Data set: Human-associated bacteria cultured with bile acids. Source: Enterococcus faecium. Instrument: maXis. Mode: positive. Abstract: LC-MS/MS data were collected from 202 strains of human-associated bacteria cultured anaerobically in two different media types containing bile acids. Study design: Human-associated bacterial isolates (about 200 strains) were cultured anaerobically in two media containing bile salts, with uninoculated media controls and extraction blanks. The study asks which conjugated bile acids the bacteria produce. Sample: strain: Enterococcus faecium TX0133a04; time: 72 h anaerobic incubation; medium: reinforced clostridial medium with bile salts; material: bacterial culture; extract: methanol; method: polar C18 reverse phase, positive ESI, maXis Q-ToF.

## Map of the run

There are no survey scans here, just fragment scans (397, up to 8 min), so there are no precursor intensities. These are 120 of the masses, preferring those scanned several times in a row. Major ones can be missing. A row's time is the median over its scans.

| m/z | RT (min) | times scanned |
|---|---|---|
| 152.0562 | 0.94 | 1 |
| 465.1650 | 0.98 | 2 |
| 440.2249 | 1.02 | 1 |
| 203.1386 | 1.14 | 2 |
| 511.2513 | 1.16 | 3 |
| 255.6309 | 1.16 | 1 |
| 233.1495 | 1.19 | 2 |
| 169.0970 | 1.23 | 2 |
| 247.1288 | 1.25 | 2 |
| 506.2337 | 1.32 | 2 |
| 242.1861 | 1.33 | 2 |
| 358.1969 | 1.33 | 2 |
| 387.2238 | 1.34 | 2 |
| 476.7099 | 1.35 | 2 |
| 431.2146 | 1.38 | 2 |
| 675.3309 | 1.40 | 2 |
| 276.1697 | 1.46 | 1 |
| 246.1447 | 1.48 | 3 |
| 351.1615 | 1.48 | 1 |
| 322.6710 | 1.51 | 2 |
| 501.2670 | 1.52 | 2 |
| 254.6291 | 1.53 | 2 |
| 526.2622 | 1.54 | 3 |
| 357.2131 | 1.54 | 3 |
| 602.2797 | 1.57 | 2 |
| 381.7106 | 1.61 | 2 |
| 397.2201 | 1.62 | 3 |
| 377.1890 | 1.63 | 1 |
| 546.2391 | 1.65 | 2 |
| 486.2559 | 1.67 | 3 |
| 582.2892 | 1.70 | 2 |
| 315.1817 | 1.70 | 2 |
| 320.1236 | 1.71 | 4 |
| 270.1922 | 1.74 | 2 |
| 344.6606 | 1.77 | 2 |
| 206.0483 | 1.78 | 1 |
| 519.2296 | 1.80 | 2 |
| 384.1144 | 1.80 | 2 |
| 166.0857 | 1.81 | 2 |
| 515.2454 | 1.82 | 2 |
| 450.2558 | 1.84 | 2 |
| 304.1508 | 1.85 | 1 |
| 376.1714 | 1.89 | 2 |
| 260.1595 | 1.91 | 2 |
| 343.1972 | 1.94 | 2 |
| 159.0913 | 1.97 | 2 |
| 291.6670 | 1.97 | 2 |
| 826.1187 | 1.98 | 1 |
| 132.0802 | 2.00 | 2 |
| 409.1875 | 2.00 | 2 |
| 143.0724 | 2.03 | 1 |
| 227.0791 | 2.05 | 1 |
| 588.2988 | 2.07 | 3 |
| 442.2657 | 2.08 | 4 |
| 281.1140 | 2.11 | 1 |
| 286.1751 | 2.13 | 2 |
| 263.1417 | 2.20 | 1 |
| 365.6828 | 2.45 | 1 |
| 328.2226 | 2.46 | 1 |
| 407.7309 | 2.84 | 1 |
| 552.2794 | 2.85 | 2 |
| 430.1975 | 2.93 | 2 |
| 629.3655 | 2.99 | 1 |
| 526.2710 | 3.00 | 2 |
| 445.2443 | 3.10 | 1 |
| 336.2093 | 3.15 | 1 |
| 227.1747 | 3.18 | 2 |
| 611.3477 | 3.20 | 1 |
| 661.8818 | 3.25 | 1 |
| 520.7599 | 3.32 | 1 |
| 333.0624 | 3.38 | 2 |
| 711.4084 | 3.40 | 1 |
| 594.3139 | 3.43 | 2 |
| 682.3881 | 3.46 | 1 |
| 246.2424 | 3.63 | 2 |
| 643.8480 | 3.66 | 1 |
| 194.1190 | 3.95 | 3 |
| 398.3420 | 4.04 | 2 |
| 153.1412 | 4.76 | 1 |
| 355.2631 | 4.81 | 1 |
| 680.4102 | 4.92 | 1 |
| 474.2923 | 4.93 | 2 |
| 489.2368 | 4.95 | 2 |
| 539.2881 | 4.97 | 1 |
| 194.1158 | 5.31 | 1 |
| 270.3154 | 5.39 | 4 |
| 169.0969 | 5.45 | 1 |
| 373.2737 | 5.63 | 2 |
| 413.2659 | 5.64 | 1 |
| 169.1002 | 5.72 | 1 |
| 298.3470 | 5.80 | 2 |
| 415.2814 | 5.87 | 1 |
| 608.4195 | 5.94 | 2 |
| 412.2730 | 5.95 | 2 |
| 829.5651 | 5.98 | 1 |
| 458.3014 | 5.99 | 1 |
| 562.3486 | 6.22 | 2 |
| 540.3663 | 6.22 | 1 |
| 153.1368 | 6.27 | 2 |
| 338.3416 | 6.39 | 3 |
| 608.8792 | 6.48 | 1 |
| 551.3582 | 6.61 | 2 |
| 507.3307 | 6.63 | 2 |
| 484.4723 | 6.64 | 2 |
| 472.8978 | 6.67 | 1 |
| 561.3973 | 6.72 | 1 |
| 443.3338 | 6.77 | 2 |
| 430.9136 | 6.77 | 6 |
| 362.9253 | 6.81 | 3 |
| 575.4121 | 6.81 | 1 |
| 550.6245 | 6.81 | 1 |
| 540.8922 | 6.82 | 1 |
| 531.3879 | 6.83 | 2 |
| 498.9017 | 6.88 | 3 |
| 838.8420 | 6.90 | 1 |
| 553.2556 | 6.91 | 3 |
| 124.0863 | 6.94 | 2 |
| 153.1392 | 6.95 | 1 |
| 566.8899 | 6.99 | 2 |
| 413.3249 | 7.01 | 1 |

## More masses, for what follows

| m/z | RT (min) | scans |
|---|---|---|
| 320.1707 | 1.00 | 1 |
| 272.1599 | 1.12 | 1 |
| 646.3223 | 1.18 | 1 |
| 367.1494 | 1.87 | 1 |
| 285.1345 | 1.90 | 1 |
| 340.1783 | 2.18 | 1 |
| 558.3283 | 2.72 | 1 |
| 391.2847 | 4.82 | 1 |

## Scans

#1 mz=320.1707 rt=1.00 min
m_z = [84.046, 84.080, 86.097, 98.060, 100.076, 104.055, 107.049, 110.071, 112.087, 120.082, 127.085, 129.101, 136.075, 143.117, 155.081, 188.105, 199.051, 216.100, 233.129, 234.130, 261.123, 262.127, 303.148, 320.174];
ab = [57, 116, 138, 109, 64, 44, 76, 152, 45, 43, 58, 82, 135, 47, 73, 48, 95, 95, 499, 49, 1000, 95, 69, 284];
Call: Tentatively N=C(N)NCCCC1NC(=O)C(Cc2ccc(O)cc2)NC1=O or a related isomer (C15H21N5O3, [M+H]+). Estimated probability 0.62.
Peaks:
  84.080: C5H10N+
  86.097: C5H12N+
  98.060: C5H8NO+
  100.076: C5H10NO+
  107.049: C7H7O+
  110.071: C5H8N3+
  112.087: C5H10N3+
  120.082: C8H10N+
  129.101: C6H13N2O+ loss of C9H9N3O2
  136.075: C8H10NO+ loss of C7H12N4O2
  143.117: C7H15N2O+ loss of C8H7N3O2
  233.129: C13H17N2O2+ loss of C2H5N3O
  261.123: C14H17N2O3+ loss of CH5N3
  320.174: C15H22N5O3+ precursor

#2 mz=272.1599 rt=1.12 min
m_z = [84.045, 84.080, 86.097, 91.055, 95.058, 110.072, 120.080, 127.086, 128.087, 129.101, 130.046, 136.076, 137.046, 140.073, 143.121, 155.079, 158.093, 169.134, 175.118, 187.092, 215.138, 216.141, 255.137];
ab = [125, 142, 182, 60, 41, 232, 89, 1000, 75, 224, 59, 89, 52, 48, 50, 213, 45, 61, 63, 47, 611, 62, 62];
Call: Tentatively Gly-Pro-Val, CC(C)C(NC(=O)C1CCCN1C(=O)CN)C(=O)O or a related isomer (C12H21N3O4, [M+H]+). Estimated probability 0.65.
Peaks:
  84.045: C4H6NO+ loss of C8H16N2O3
  84.080: C5H10N+ loss of C7H12N2O4
  86.097: C5H12N+ loss of C7H10N2O4
  91.055: C7H7+ loss of C5H15N3O4
  110.072: C5H8N3+ loss of C7H14O4
  127.086: C6H11N2O+ loss of C6H11NO3
  129.101: C6H13N2O+ loss of C6H9NO3
  136.076: C8H10NO+ loss of C4H12N2O3
  158.093: C6H12N3O2+ loss of C6H10O2
  169.134: C9H17N2O+ loss of C3H5NO3
  215.138: C10H19N2O3+ loss of C2H3NO

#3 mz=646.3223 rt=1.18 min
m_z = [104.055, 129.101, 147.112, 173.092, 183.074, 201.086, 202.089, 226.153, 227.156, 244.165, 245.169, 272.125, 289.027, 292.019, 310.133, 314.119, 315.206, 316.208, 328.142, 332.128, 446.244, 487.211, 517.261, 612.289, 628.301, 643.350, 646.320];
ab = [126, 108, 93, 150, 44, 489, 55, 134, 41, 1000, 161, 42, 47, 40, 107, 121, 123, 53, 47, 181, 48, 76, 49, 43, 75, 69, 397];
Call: Tentatively CSCCC(NC(=O)C(C)NC(=O)C(N)CCC(=O)O)C(=O)NC(C)C(=O)N1CCCC1C(=O)NC(CCCCN)C(=O)O or a related isomer (C27H47N7O9S, [M+H]+). Estimated probability 0.69. Likely class: Polypeptides.
Peaks:
  173.092: C7H13N2O3+
  226.153: C9H18N6O+•
  244.165: C11H22N3O3+
  315.206: C19H27N2O2+
  487.211: C22H35N2O8S+ loss of C5H13N5O
  646.320: C27H48N7O9S+ precursor

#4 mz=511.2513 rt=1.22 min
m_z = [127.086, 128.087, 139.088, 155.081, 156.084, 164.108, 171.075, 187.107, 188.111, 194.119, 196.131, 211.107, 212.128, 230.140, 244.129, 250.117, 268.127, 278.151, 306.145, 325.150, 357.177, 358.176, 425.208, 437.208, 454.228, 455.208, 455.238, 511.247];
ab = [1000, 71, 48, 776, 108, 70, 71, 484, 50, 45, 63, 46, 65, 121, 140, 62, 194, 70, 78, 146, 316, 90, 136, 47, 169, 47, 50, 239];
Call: Tentatively CC(NC(=O)C1CCCN1C(=O)CNC(=O)C1CC(O)CN1C(=O)C1CCCN1C(=O)CN)C(=O)O or a related isomer (C22H34N6O8, [M+H]+). Estimated probability 0.69. Likely class: Polypeptides.
Peaks:
  127.086: C6H11N2O+
  155.081: C7H11N2O2+
  164.108: C10H14NO+
  187.107: C8H15N2O3+
  194.119: C11H16NO2+
  211.107: C10H15N2O3+
  212.128: C11H18NO3+
  244.129: C10H18N3O4+
  306.145: C15H20N3O4+
  325.150: C14H21N4O5+ loss of C8H14N2O3
  357.177: C15H25N4O6+ loss of C7H10N2O2
  358.176: C19H24N3O4+ loss of C3H11N3O4
  454.228: C20H32N5O7+ loss of C2H3NO
  511.247: C22H35N6O8+ precursor

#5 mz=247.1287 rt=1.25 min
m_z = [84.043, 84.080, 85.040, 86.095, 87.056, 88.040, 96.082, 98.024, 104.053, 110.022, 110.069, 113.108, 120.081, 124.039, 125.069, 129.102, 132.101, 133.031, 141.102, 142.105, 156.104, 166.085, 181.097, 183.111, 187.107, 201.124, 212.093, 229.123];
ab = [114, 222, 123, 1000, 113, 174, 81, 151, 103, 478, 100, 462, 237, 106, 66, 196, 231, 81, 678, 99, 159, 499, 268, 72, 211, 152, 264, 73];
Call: C10H18N2O5, [M+H]+: aspartylleucine or an isomer (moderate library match). CC(C)CC(NC(=O)C(N)CC(=O)O)C(=O)O. Belongs to Carboxylic acids and derivatives.
Peaks:
  84.080: C5H10N+ loss of C5H9NO5
  85.040: C3H5N2O+ loss of C7H14O4
  86.095: C5H12N+ loss of C5H7NO5
  87.056: C3H7N2O+ loss of C7H12O4
  88.040: C3H6NO2+ loss of C7H13NO3
  98.024: C4H4NO2+ loss of C6H15NO3
  113.108: C6H13N2+ loss of C4H6O5
  120.081: C8H10N+
  124.039: C6H6NO2+
  129.102: C6H13N2O+ loss of C4H6O4
  132.101: C6H14NO2+ loss of C4H5NO3
  141.102: C7H13N2O+ loss of C3H6O4
  166.085: C9H12NO2+
  187.107: C8H15N2O3+ loss of C2H4O2
  201.124: C9H17N2O3+ loss of CH2O2
  212.093: C10H14NO4+ loss of H2O + NH3

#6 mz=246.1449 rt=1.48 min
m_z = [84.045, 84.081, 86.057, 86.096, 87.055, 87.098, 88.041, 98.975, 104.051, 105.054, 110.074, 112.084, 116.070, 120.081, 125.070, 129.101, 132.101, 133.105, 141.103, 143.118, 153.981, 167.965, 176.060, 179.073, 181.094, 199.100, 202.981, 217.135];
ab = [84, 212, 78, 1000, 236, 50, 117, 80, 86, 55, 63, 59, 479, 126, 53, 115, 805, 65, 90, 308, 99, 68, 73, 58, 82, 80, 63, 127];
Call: C10H20N3O4+; most likely C10H19N3O4 as [M+H]+. No structure assigned. Estimated probability 0.95. Likely class: Carboxylic acids and derivatives.
Possible structures for C10H19N3O4 [M+H]+ (probability):
  25% Gly-Gly-Ile, CCC(C)C(NC(=O)CNC(=O)CN)C(=O)O
  19% Gly-Gly-Leu, CC(C)CC(NC(=O)CNC(=O)CN)C(=O)O
  56% none of these
Peaks:
  84.045: C4H6NO+ loss of C6H14N2O3
  84.081: C5H10N+ loss of C5H10N2O4
  86.096: C5H12N+ loss of C5H8N2O4
  87.055: C3H7N2O+ loss of C7H13NO3
  105.054: C4H9O3+ loss of C6H11N3O
  116.070: C5H10NO2+ loss of C5H10N2O2
  120.081: C8H10N+
  129.101: C6H13N2O+ loss of C4H7NO3
  132.101: C6H14NO2+ loss of C4H6N2O2
  141.103: C7H13N2O+ loss of C3H7NO3
  143.118: C7H15N2O+ loss of C3H5NO3

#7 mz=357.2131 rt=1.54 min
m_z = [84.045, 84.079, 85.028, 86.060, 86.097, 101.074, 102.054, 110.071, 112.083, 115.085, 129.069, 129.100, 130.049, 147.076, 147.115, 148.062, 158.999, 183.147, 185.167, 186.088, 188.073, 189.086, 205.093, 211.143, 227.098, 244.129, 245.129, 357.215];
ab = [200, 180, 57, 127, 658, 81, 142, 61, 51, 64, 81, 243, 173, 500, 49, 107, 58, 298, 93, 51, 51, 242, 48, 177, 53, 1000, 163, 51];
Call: C16H29N4O5+; most likely C16H28N4O5 as [M+H]+. No structure assigned. Estimated probability 0.96.
Possible structures for C16H28N4O5 [M+H]+ (probability):
  19% Leu-Pro-Gln, CC(C)CC(N)C(=O)N1CCCC1C(=O)NC(CCC(N)=O)C(=O)O
  15% Ile-Pro-Gln, CCC(C)C(N)C(=O)N1CCCC1C(=O)NC(CCC(N)=O)C(=O)O
  66% none of these
Peaks:
  84.045: C4H6NO+
  85.028: C4H5O2+
  86.060: C4H8NO+
  86.097: C5H12N+
  102.054: C4H8NO2+
  110.071: C5H8N3+
  129.069: C10H9+
  147.076: C5H11N2O3+
  186.088: C7H12N3O3+ loss of C9H17NO2
  189.086: C7H13N2O4+ loss of C9H16N2O
  205.093: C6H13N4O4+ loss of C10H16O
  244.129: C10H18N3O4+ loss of C6H11NO
  245.129: C14H17N2O2+
  357.215: C16H29N4O5+ precursor

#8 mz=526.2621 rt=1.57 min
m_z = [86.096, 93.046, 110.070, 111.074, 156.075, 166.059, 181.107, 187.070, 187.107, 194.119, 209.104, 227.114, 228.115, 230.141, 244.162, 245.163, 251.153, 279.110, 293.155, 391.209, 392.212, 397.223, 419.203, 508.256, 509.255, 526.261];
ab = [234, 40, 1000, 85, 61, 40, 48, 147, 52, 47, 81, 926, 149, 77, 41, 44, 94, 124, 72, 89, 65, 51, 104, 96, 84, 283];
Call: C22H36N7O8+; most likely C22H35N7O8 as [M+H]+. No structure assigned. Estimated probability 0.94. Likely class: Polypeptides.
Possible structures for C22H35N7O8 [M+H]+ (probability):
  14% CCC(C)C(NC(=O)CNC(=O)C(N)CCC(=O)O)C(=O)NC(Cc1cnc[nH]1)C(=O)NC(C)C(=O)O (in silico)
  8% CC(C)CC(NC(=O)CNC(=O)C(N)CCC(=O)O)C(=O)NC(Cc1cnc[nH]1)C(=O)NC(C)C(=O)O
  78% none of these
Peaks:
  86.096: C5H12N+
  110.070: C5H8N3+
  181.107: C7H17O5+
  187.107: C8H15N2O3+
  209.104: C9H13N4O2+
  230.141: C12H16N5+
  251.153: C17H19N2+
  392.212: C15H30N5O7+ loss of C7H6N2O
  419.203: C19H27N6O5+ loss of C3H9NO3
  526.261: C22H36N7O8+ precursor

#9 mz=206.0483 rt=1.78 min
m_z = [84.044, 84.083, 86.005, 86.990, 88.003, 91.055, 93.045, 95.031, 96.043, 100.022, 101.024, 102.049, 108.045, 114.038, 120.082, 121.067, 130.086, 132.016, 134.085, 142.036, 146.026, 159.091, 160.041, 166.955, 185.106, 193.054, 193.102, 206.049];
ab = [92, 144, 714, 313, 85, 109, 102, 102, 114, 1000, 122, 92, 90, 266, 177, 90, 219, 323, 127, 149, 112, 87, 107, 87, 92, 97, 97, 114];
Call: Tentatively Telmesteine, CCOC(=O)N1CSCC1C(=O)O (C7H11NO4S, [M+H]+). Estimated probability 0.54. Likely class: Carboxylic acids and derivatives.
Possible structures for C7H11NO4S [M+H]+ (probability):
  54% Telmesteine, CCOC(=O)N1CSCC1C(=O)O
  5% 1,4-thiazepane-3,5-dicarboxylic acid, O=C(O)C1CCSCC(C(=O)O)N1
  41% none of these
Peaks:
  84.044: C4H6NO+ loss of C3H6O3S
  86.005: C3H4NS+ loss of C4H8O4
  86.990: C3H3OS+ loss of C4H9NO3
  88.003: C2H2NO3+ loss of C5H10OS
  91.055: C7H7+
  100.022: C4H6NS+ loss of C3H6O4
  108.045: C6H6NO+
  114.038: C5H8NS+ loss of C2H4O4
  130.086: C6H12NO2+ loss of CO2S
  206.049: C7H12NO4S+ precursor

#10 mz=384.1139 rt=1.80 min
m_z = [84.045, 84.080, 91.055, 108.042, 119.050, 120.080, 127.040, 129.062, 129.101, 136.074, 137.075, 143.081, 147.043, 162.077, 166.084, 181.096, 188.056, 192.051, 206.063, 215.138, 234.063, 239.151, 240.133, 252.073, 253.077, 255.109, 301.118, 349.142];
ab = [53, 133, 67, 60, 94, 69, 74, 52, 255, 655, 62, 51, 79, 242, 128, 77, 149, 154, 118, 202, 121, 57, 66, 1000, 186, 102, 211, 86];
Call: [M+H]+ of C14H17N5O8, probably S-N6-succinyladenosine, O=C(O)CC(Nc1ncnc2c1ncn2C1OC(CO)C(O)C1O)C(=O)O. Estimated probability 0.78. Likely class: Purine nucleosides.
Possible structures for C14H17N5O8 [M+H]+ (probability):
  78% S-N6-succinyladenosine, O=C(O)CC(Nc1ncnc2c1ncn2C1OC(CO)C(O)C1O)C(=O)O
  22% none of these
Peaks:
  84.045: C4H6NO+
  84.080: C5H10N+
  91.055: C7H7+
  120.080: C8H10N+
  129.101: C6H13N2O+
  143.081: C6H11N2O2+
  162.077: C7H8N5+
  252.073: C9H10N5O4+ from *n1cnc2c(NC(CC(=O)O)C(=O)O)ncnc21
  255.109: C10H15N4O4+ loss of C4H3NO4

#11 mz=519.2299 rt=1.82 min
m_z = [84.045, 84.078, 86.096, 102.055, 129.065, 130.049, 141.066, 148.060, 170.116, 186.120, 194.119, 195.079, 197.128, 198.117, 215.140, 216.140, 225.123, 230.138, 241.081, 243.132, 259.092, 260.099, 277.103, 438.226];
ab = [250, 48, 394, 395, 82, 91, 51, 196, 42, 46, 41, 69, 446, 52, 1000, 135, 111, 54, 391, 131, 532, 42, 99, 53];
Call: C21H35N4O11+; most likely C21H34N4O11 as [M+H]+. No structure assigned. Estimated probability 0.98. Likely class: Polypeptides.
Possible structures for C21H34N4O11 [M+H]+ (probability):
  15% CC(C)CC(NC(=O)C(N)CCC(=O)O)C(=O)NC(CCC(=O)O)C(=O)NC(CCC(=O)O)C(=O)O (in silico)
  85% none of these
Peaks:
  84.045: C4H6NO+
  86.096: C5H12N+
  102.055: C4H8NO2+
  129.065: C5H9N2O2+
  130.049: C5H8NO3+
  141.066: C6H9N2O2+
  148.060: C5H10NO4+
  197.128: C10H17N2O2+
  215.140: C10H19N2O3+
  216.140: C14H18NO+
  225.123: C11H17N2O3+
  230.138: C11H20NO4+
  241.081: C10H13N2O5+
  259.092: C10H15N2O6+
  260.099: C7H18NO9+
  277.103: C10H17N2O7+

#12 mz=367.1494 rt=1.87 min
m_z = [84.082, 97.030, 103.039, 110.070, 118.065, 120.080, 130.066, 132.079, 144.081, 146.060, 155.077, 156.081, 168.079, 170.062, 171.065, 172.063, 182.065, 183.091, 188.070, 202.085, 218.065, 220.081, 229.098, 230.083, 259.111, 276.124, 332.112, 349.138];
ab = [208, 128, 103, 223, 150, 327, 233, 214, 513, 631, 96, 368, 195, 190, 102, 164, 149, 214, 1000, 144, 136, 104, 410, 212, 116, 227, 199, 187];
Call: Tentatively 1-beta-D-Glucopyranosyl-L-tryptophan, NC(Cc1cn(C2OC(CO)C(O)C(O)C2O)c2ccccc12)C(=O)O (C17H22N2O7, [M+H]+). Estimated probability 0.68. Likely class: Nucleoside and nucleotide analogues.
Possible structures for C17H22N2O7 [M+H]+ (probability):
  68% 1-beta-D-Glucopyranosyl-L-tryptophan, NC(Cc1cn(C2OC(CO)C(O)C(O)C2O)c2ccccc12)C(=O)O
  9% Tryptophan 2-C-mannoside, NC(Cc1c(C2OC(CO)C(O)C(O)C2O)[nH]c2ccccc12)C(=O)O
  23% none of these
Peaks:
  103.039: C4H7O3+
  118.065: C8H8N+
  120.080: C8H10N+
  144.081: C10H10N+
  146.060: C9H8NO+
  156.081: C11H10N+
  168.079: C9H12O3+•
  171.065: C8H11O4+ loss of C9H12N2O3
  172.063: C10H8N2O+•
  182.065: C5H12NO6+ loss of C12H11NO
  183.091: C12H11N2+ loss of C5H12O7
  188.070: C11H10NO2+ loss of C6H13NO5
  202.085: C12H12NO2+ loss of C5H11NO5
  218.065: C8H12NO6+ loss of C9H11NO
  220.081: C8H14NO6+ loss of C9H9NO
  229.098: C13H13N2O2+ loss of C4H10O5
  230.083: C16H10N2+•
  276.124: C15H18NO4+ loss of C2H5NO3
  332.112: C17H18NO6+ loss of H2O + NH3
  349.138: C17H21N2O6+ loss of H2O

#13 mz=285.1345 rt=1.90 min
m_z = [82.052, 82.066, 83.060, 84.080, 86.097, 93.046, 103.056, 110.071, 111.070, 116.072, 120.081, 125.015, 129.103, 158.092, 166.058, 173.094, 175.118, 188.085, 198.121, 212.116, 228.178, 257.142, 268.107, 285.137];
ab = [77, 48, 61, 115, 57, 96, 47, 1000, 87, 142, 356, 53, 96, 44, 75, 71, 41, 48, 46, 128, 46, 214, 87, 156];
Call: Tentatively CYCLO(-HIS-PHE), O=C1NC(Cc2cnc[nH]2)C(=O)NC1Cc1ccccc1 or a related isomer (C15H16N4O2, [M+H]+). Estimated probability 0.59. Likely class: Carboxylic acids and derivatives.
Peaks:
  82.066: C5H8N+
  83.060: C4H7N2+
  84.080: C5H10N+
  86.097: C5H12N+ loss of C10H5N3O2
  110.071: C5H8N3+ loss of C10H9NO2
  120.081: C8H10N+ loss of C7H7N3O2
  158.092: C6H12N3O2+ loss of C9H5N
  268.107: C15H14N3O2+ loss of NH3
  285.137: C15H17N4O2+ precursor

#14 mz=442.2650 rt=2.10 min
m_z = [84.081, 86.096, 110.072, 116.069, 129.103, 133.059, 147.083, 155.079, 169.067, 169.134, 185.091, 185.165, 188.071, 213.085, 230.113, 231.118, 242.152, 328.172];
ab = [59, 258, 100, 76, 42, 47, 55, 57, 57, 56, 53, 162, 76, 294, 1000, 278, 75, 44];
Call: C20H36N5O6+; most likely C20H35N5O6 as [M+H]+. No structure assigned. Estimated probability 0.93.
Possible structures for C20H35N5O6 [M+H]+ (probability):
  9% CC(C)CC(N)C(=O)NC(C(=O)N1CCCC1C(=O)NC(CC(N)=O)C(=O)O)C(C)C (in silico)
  6% CCC(C)C(N)C(=O)NC(C(=O)N1CCCC1C(=O)NC(CC(N)=O)C(=O)O)C(C)C (in silico)
  85% none of these
Peaks:
  84.081: C5H10N+
  86.096: C5H12N+
  110.072: C5H8N3+
  129.103: C6H13N2O+
  169.134: C9H17N2O+
  185.165: C10H21N2O+
  188.071: C11H10NO2+
  213.085: C7H11N5O3+•
  230.113: C9H16N3O4+

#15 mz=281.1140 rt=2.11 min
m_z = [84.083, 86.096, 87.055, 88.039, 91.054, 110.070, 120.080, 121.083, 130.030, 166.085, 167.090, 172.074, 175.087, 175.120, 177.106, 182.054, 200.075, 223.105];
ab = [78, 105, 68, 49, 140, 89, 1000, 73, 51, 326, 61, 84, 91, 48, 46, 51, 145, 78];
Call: Tentatively Asp-Phe, NC(CC(=O)O)C(=O)NC(Cc1ccccc1)C(=O)O or a related isomer (C13H16N2O5, [M+H]+). Estimated probability 0.58. Likely class: Carboxylic acids and derivatives.
Peaks:
  86.096: C5H12N+ loss of C8H5NO5
  87.055: C3H7N2O+ loss of C10H10O4
  88.039: C3H6NO2+ loss of C10H11NO3
  91.054: C7H7+ loss of C6H10N2O5
  120.080: C8H10N+ loss of C5H7NO5
  175.087: C10H11N2O+ loss of C3H6O4

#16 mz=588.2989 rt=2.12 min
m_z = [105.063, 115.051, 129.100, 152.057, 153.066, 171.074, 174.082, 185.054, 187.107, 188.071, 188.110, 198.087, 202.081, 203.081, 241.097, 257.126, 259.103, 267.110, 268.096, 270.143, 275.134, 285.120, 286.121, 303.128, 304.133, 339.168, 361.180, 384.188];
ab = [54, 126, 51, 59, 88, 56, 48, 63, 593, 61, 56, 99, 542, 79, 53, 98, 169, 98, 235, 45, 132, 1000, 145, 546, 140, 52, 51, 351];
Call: C24H42N7O10+; most likely C24H41N7O10 as [M+H]+. No structure assigned. Estimated probability 0.93. Likely class: Carboxylic acids and derivatives.
Peaks:
  115.051: C4H7N2O2+
  152.057: C5H6N5O+
  153.066: C7H9N2O2+
  187.107: C8H15N2O3+
  188.071: C11H10NO2+
  198.087: C8H12N3O3+
  202.081: C7H12N3O4+
  203.081: C11H11N2O2+
  241.097: C14H13N2O2+
  275.134: C10H19N4O5+
  285.120: C11H17N4O5+
  361.180: C12H29N2O10+

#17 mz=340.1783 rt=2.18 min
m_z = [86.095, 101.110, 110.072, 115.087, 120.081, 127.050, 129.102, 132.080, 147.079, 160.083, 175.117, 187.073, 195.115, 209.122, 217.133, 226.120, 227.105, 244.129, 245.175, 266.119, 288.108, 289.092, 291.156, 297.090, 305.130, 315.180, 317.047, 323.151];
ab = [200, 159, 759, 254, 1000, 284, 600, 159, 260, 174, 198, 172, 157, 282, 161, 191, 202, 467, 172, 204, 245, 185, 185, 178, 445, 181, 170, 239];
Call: [M+H]+ of C18H21N5O2; probably Alogliptin, Cn1c(=O)cc(N2CCCC(N)C2)n(Cc2ccccc2C#N)c1=O or a near isomer. This scan alone may not settle the call. Estimated probability 0.71.
Possible structures for C18H21N5O2 [M+H]+ (probability):
  35% Alogliptin, Cn1c(=O)cc(N2CCCC(N)C2)n(Cc2ccccc2C#N)c1=O
  65% none of these
Peaks:
  110.072: C5H8N3+
  115.087: C5H11N2O+
  120.081: C8H10N+
  127.050: C5H7N2O2+
  129.102: C6H13N2O+
  132.080: C9H10N+
  147.079: C8H9N3+•
  187.073: C10H9N3O+•
  217.133: C13H17N2O+ loss of C5H5N3O
  226.120: C13H14N4+•
  227.105: C13H13N3O+•
  323.151: C18H19N4O2+ loss of NH3

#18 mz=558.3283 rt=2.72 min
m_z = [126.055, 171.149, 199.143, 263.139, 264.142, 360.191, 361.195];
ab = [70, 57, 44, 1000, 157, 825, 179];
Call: [M+H]+ of C29H43N5O6; probably CC(C)C(N)C(=O)NC(C(=O)N1CCCC1C(=O)N1CCCC1C(=O)NC(Cc1ccccc1)C(=O)O)C(C)C or a near isomer. Estimated probability 0.78. Likely class: Polypeptides.
Peaks:
  126.055: C6H8NO2+
  171.149: C9H19N2O+
  199.143: C10H19N2O2+
  263.139: C14H19N2O3+
  360.191: C19H26N3O4+ loss of C10H18N2O2

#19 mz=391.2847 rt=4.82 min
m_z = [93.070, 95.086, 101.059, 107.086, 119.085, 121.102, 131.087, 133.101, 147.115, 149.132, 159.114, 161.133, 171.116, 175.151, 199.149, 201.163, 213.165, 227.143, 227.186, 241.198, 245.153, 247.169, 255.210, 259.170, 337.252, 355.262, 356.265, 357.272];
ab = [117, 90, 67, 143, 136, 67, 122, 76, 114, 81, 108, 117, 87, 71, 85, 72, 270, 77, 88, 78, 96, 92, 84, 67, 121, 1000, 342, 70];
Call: [M+H-H2O]+ of C24H40O5; probably cholic acid, CC(CCC(=O)O)C1CCC2C3C(O)CC4CC(O)CCC4(C)C3CC(O)C12C or a near isomer. Estimated probability 0.73. Likely class: Steroids and steroid derivatives.
Possible structures (probability):
  35% cholic acid, CC(CCC(=O)O)C1CCC2C3C(O)CC4CC(O)CCC4(C)C3CC(O)C12C as [M+H-H2O]+
  4% CC(CCC(=O)O)C1CCC2C3CCC4CC(O)CCC4(C)C34OC4CC12C as [M+H]+
  4% 3beta-Hydroxy-11-oxo-5beta-cholan-24-oic Acid, CC(CCC(=O)O)C1CCC2C3CCC4CC(O)CCC4(C)C3C(=O)CC12C as [M+H]+
  4% CC(CCC(=O)O)C1CCC2C3C(O)CC4CC(O)CCC4(C)C3C(O)CC12C as [M+H-H2O]+
  4% 3alpha,12alpha,15alpha-Trihydroxy-5beta-cholan-24-oic Acid, CC(CCC(=O)O)C1CC(O)C2C3CCC4CC(O)CCC4(C)C3CC(O)C12C as [M+H-H2O]+
  49% none of these
Peaks:
  93.070: C7H9+
  95.086: C7H11+
  101.059: C5H9O2+
  107.086: C8H11+
  119.085: C9H11+
  121.102: C9H13+
  133.101: C10H13+
  149.132: C11H17+
  161.133: C12H17+
  199.149: C15H19+ loss of C9H20O4
  201.163: C15H21+ loss of C9H18O4
  245.153: C16H21O2+ loss of C8H18O2
  247.169: C16H23O2+ loss of C8H16O2
  255.210: C19H27+ loss of C5H12O4
  259.170: C17H23O2+ loss of C7H16O2
  337.252: C24H33O+ loss of 3 H2O
  355.262: C24H35O2+ loss of 2 H2O

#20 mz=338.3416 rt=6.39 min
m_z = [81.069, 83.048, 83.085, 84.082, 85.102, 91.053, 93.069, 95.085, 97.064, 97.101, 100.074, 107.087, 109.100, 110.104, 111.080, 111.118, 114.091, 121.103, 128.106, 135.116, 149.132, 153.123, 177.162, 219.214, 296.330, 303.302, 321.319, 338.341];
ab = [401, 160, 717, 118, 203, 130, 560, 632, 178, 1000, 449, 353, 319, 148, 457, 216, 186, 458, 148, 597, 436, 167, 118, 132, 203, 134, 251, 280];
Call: C22H44NO+; most likely C22H43NO as [M+H]+. No structure assigned. Estimated probability 0.94. Likely class: Fatty Acyls.
Peaks:
  81.069: C6H9+
  83.048: C5H7O+
  83.085: C6H11+
  84.082: C5H10N+
  91.053: C7H7+
  93.069: C7H9+
  95.085: C7H11+
  97.064: C6H9O+
  97.101: C7H13+
  109.100: C8H13+
  111.080: C7H11O+
  111.118: C8H15+
  114.091: C6H12NO+
  128.106: C7H14NO+
  135.116: C10H15+
  149.132: C11H17+
  296.330: C20H42N+ loss of C2H2O
  338.341: C22H44NO+ precursor

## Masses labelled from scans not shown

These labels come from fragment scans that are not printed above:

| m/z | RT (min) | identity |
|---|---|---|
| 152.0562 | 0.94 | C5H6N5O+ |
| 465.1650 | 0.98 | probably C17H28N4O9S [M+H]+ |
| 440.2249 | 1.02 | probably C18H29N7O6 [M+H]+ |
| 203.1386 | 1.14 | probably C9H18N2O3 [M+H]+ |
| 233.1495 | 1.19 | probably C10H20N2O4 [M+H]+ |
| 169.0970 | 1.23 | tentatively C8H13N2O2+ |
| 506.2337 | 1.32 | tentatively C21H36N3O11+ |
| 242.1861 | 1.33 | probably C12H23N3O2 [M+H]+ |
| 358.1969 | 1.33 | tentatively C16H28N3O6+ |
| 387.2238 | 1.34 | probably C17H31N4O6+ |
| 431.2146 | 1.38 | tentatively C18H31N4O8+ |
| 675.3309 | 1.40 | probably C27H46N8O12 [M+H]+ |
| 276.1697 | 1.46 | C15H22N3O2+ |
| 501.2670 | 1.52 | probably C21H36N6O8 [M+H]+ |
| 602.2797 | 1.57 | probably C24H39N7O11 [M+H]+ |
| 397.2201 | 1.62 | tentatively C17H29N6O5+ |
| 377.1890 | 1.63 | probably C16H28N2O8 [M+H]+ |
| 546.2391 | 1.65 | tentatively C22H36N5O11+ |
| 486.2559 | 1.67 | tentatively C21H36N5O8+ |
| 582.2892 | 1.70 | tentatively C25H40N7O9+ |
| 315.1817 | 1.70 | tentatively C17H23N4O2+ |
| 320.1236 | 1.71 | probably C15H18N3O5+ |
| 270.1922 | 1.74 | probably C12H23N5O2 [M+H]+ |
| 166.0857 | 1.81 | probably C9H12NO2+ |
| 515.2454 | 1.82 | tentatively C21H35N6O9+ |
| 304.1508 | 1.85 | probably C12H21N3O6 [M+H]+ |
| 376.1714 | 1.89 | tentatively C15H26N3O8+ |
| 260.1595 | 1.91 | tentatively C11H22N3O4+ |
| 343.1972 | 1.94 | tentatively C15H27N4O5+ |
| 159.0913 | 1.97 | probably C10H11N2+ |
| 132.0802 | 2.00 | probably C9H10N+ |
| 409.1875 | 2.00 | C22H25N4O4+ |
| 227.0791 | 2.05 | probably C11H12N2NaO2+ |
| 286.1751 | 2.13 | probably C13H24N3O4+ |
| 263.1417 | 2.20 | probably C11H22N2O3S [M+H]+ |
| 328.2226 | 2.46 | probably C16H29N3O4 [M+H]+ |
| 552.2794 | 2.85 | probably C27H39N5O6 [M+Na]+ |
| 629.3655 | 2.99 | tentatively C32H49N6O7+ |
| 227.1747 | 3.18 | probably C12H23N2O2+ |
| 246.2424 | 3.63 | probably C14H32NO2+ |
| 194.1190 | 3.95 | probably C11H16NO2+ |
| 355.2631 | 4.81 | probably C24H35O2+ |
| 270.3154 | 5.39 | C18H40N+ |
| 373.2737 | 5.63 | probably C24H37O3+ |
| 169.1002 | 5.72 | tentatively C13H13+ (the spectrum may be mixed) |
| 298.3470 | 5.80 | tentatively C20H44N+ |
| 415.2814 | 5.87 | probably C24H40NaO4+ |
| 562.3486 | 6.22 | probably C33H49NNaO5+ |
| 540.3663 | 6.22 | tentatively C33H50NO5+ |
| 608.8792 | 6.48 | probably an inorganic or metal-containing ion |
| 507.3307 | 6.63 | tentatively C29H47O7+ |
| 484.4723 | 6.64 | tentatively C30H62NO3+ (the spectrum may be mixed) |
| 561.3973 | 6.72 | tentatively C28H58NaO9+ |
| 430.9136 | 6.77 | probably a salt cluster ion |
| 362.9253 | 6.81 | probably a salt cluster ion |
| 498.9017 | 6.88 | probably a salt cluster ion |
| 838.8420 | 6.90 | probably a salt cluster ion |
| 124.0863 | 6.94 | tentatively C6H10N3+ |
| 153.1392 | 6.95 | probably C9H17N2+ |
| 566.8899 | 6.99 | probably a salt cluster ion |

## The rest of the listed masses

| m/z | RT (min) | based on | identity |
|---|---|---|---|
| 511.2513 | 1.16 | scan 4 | tentatively CC(NC(=O)C1CCCN1C(=O)CNC(=O)C1CC(O)CN1C(=O)C1CCCN1C(=O)CN)C(=O)O or an isomer, C22H34N6O8 [M+H]+ |
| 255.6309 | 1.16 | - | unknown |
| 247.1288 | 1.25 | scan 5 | tentatively aspartylleucine or an isomer, C10H18N2O5 [M+H]+ |
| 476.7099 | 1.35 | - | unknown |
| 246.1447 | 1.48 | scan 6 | probably C10H19N3O4 [M+H]+ |
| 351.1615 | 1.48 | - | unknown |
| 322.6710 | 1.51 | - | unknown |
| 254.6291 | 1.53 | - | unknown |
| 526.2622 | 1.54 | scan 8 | probably C22H35N7O8 [M+H]+ |
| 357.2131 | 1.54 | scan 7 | probably C16H28N4O5 [M+H]+ |
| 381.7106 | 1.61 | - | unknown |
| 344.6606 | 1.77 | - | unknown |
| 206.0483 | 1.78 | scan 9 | tentatively Telmesteine, C7H11NO4S [M+H]+ |
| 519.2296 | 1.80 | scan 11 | probably C21H34N4O11 [M+H]+ |
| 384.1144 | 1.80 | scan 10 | likely S-N6-succinyladenosine, C14H17N5O8 [M+H]+ |
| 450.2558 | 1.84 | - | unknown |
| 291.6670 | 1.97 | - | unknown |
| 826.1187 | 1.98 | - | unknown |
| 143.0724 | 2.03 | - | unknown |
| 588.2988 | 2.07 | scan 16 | probably C24H41N7O10 [M+H]+ |
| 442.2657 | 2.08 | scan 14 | probably C20H35N5O6 [M+H]+ |
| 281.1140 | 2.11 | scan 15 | tentatively Asp-Phe or an isomer, C13H16N2O5 [M+H]+ |
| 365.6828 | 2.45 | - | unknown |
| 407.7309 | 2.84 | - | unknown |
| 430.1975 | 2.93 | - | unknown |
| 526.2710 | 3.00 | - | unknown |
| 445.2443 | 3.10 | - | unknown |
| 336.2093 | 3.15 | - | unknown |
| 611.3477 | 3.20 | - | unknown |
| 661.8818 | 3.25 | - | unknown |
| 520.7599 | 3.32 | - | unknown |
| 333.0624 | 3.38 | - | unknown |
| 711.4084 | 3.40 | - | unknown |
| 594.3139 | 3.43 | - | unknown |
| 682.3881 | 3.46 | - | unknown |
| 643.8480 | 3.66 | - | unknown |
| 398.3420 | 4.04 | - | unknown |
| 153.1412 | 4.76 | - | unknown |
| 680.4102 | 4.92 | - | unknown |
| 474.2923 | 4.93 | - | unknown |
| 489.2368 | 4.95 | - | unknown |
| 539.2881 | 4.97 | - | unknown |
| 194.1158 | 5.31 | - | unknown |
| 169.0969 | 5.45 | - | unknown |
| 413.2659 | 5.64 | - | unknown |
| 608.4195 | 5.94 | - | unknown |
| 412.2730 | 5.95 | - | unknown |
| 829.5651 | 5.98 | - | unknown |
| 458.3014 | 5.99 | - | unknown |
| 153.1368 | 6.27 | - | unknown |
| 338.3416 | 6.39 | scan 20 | probably C22H43NO [M+H]+ |
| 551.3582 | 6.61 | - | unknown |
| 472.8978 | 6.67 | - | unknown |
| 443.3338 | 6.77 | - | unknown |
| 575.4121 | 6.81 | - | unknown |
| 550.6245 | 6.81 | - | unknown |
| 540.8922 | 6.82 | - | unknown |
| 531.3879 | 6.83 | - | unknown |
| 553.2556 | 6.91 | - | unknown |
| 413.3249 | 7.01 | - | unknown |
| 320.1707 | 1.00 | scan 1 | tentatively N=C(N)NCCCC1NC(=O)C(Cc2ccc(O)cc2)NC1=O or an isomer, C15H21N5O3 [M+H]+ |
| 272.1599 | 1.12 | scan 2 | tentatively Gly-Pro-Val or an isomer, C12H21N3O4 [M+H]+ |
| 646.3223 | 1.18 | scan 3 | tentatively CSCCC(NC(=O)C(C)NC(=O)C(N)CCC(=O)O)C(=O)NC(C)C(=O)N1CCCC1C(=O)NC(CCCCN)C(=O)O or an isomer, C27H47N7O9S [M+H]+ |
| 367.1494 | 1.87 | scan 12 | tentatively 1-beta-D-Glucopyranosyl-L-tryptophan, C17H22N2O7 [M+H]+ |
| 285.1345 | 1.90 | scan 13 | tentatively CYCLO(-HIS-PHE) or an isomer, C15H16N4O2 [M+H]+ |
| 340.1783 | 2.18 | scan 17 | likely Alogliptin or an isomer, C18H21N5O2 [M+H]+ |
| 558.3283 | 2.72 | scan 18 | likely CC(C)C(N)C(=O)NC(C(=O)N1CCCC1C(=O)N1CCCC1C(=O)NC(Cc1ccccc1)C(=O)O)C(C)C or an isomer, C29H43N5O6 [M+H]+ |
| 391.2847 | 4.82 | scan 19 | likely cholic acid or an isomer, C24H40O5 [M+H-H2O]+ |

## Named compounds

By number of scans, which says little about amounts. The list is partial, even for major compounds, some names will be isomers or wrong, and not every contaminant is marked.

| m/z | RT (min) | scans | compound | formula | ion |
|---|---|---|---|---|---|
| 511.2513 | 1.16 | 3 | tentatively CC(NC(=O)C1CCCN1C(=O)CNC(=O)C1CC(O)CN1C(=O)C1CCCN1C(=O)CN)C(=O)O or an isomer | C22H34N6O8 | [M+H]+ |
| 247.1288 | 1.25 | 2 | tentatively aspartylleucine or an isomer | C10H18N2O5 | [M+H]+ |
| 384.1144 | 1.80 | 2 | likely S-N6-succinyladenosine | C14H17N5O8 | [M+H]+ |
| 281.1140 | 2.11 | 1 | tentatively Asp-Phe or an isomer | C13H16N2O5 | [M+H]+ |
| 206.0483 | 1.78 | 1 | tentatively Telmesteine | C7H11NO4S | [M+H]+ |
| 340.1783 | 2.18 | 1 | likely Alogliptin or an isomer | C18H21N5O2 | [M+H]+ |
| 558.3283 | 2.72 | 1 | likely CC(C)C(N)C(=O)NC(C(=O)N1CCCC1C(=O)N1CCCC1C(=O)NC(Cc1ccccc1)C(=O)O)C(C)C or an isomer | C29H43N5O6 | [M+H]+ |
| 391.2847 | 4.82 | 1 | likely cholic acid or an isomer | C24H40O5 | [M+H-H2O]+ |
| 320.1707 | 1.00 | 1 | tentatively N=C(N)NCCCC1NC(=O)C(Cc2ccc(O)cc2)NC1=O or an isomer | C15H21N5O3 | [M+H]+ |
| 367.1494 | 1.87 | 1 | tentatively 1-beta-D-Glucopyranosyl-L-tryptophan | C17H22N2O7 | [M+H]+ |
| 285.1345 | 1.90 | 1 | tentatively CYCLO(-HIS-PHE) or an isomer | C15H16N4O2 | [M+H]+ |
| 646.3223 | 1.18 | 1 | tentatively CSCCC(NC(=O)C(C)NC(=O)C(N)CCC(=O)O)C(=O)NC(C)C(=O)N1CCCC1C(=O)NC(CCCCN)C(=O)O or an isomer | C27H47N7O9S | [M+H]+ |
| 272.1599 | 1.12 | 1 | tentatively Gly-Pro-Val or an isomer | C12H21N3O4 | [M+H]+ |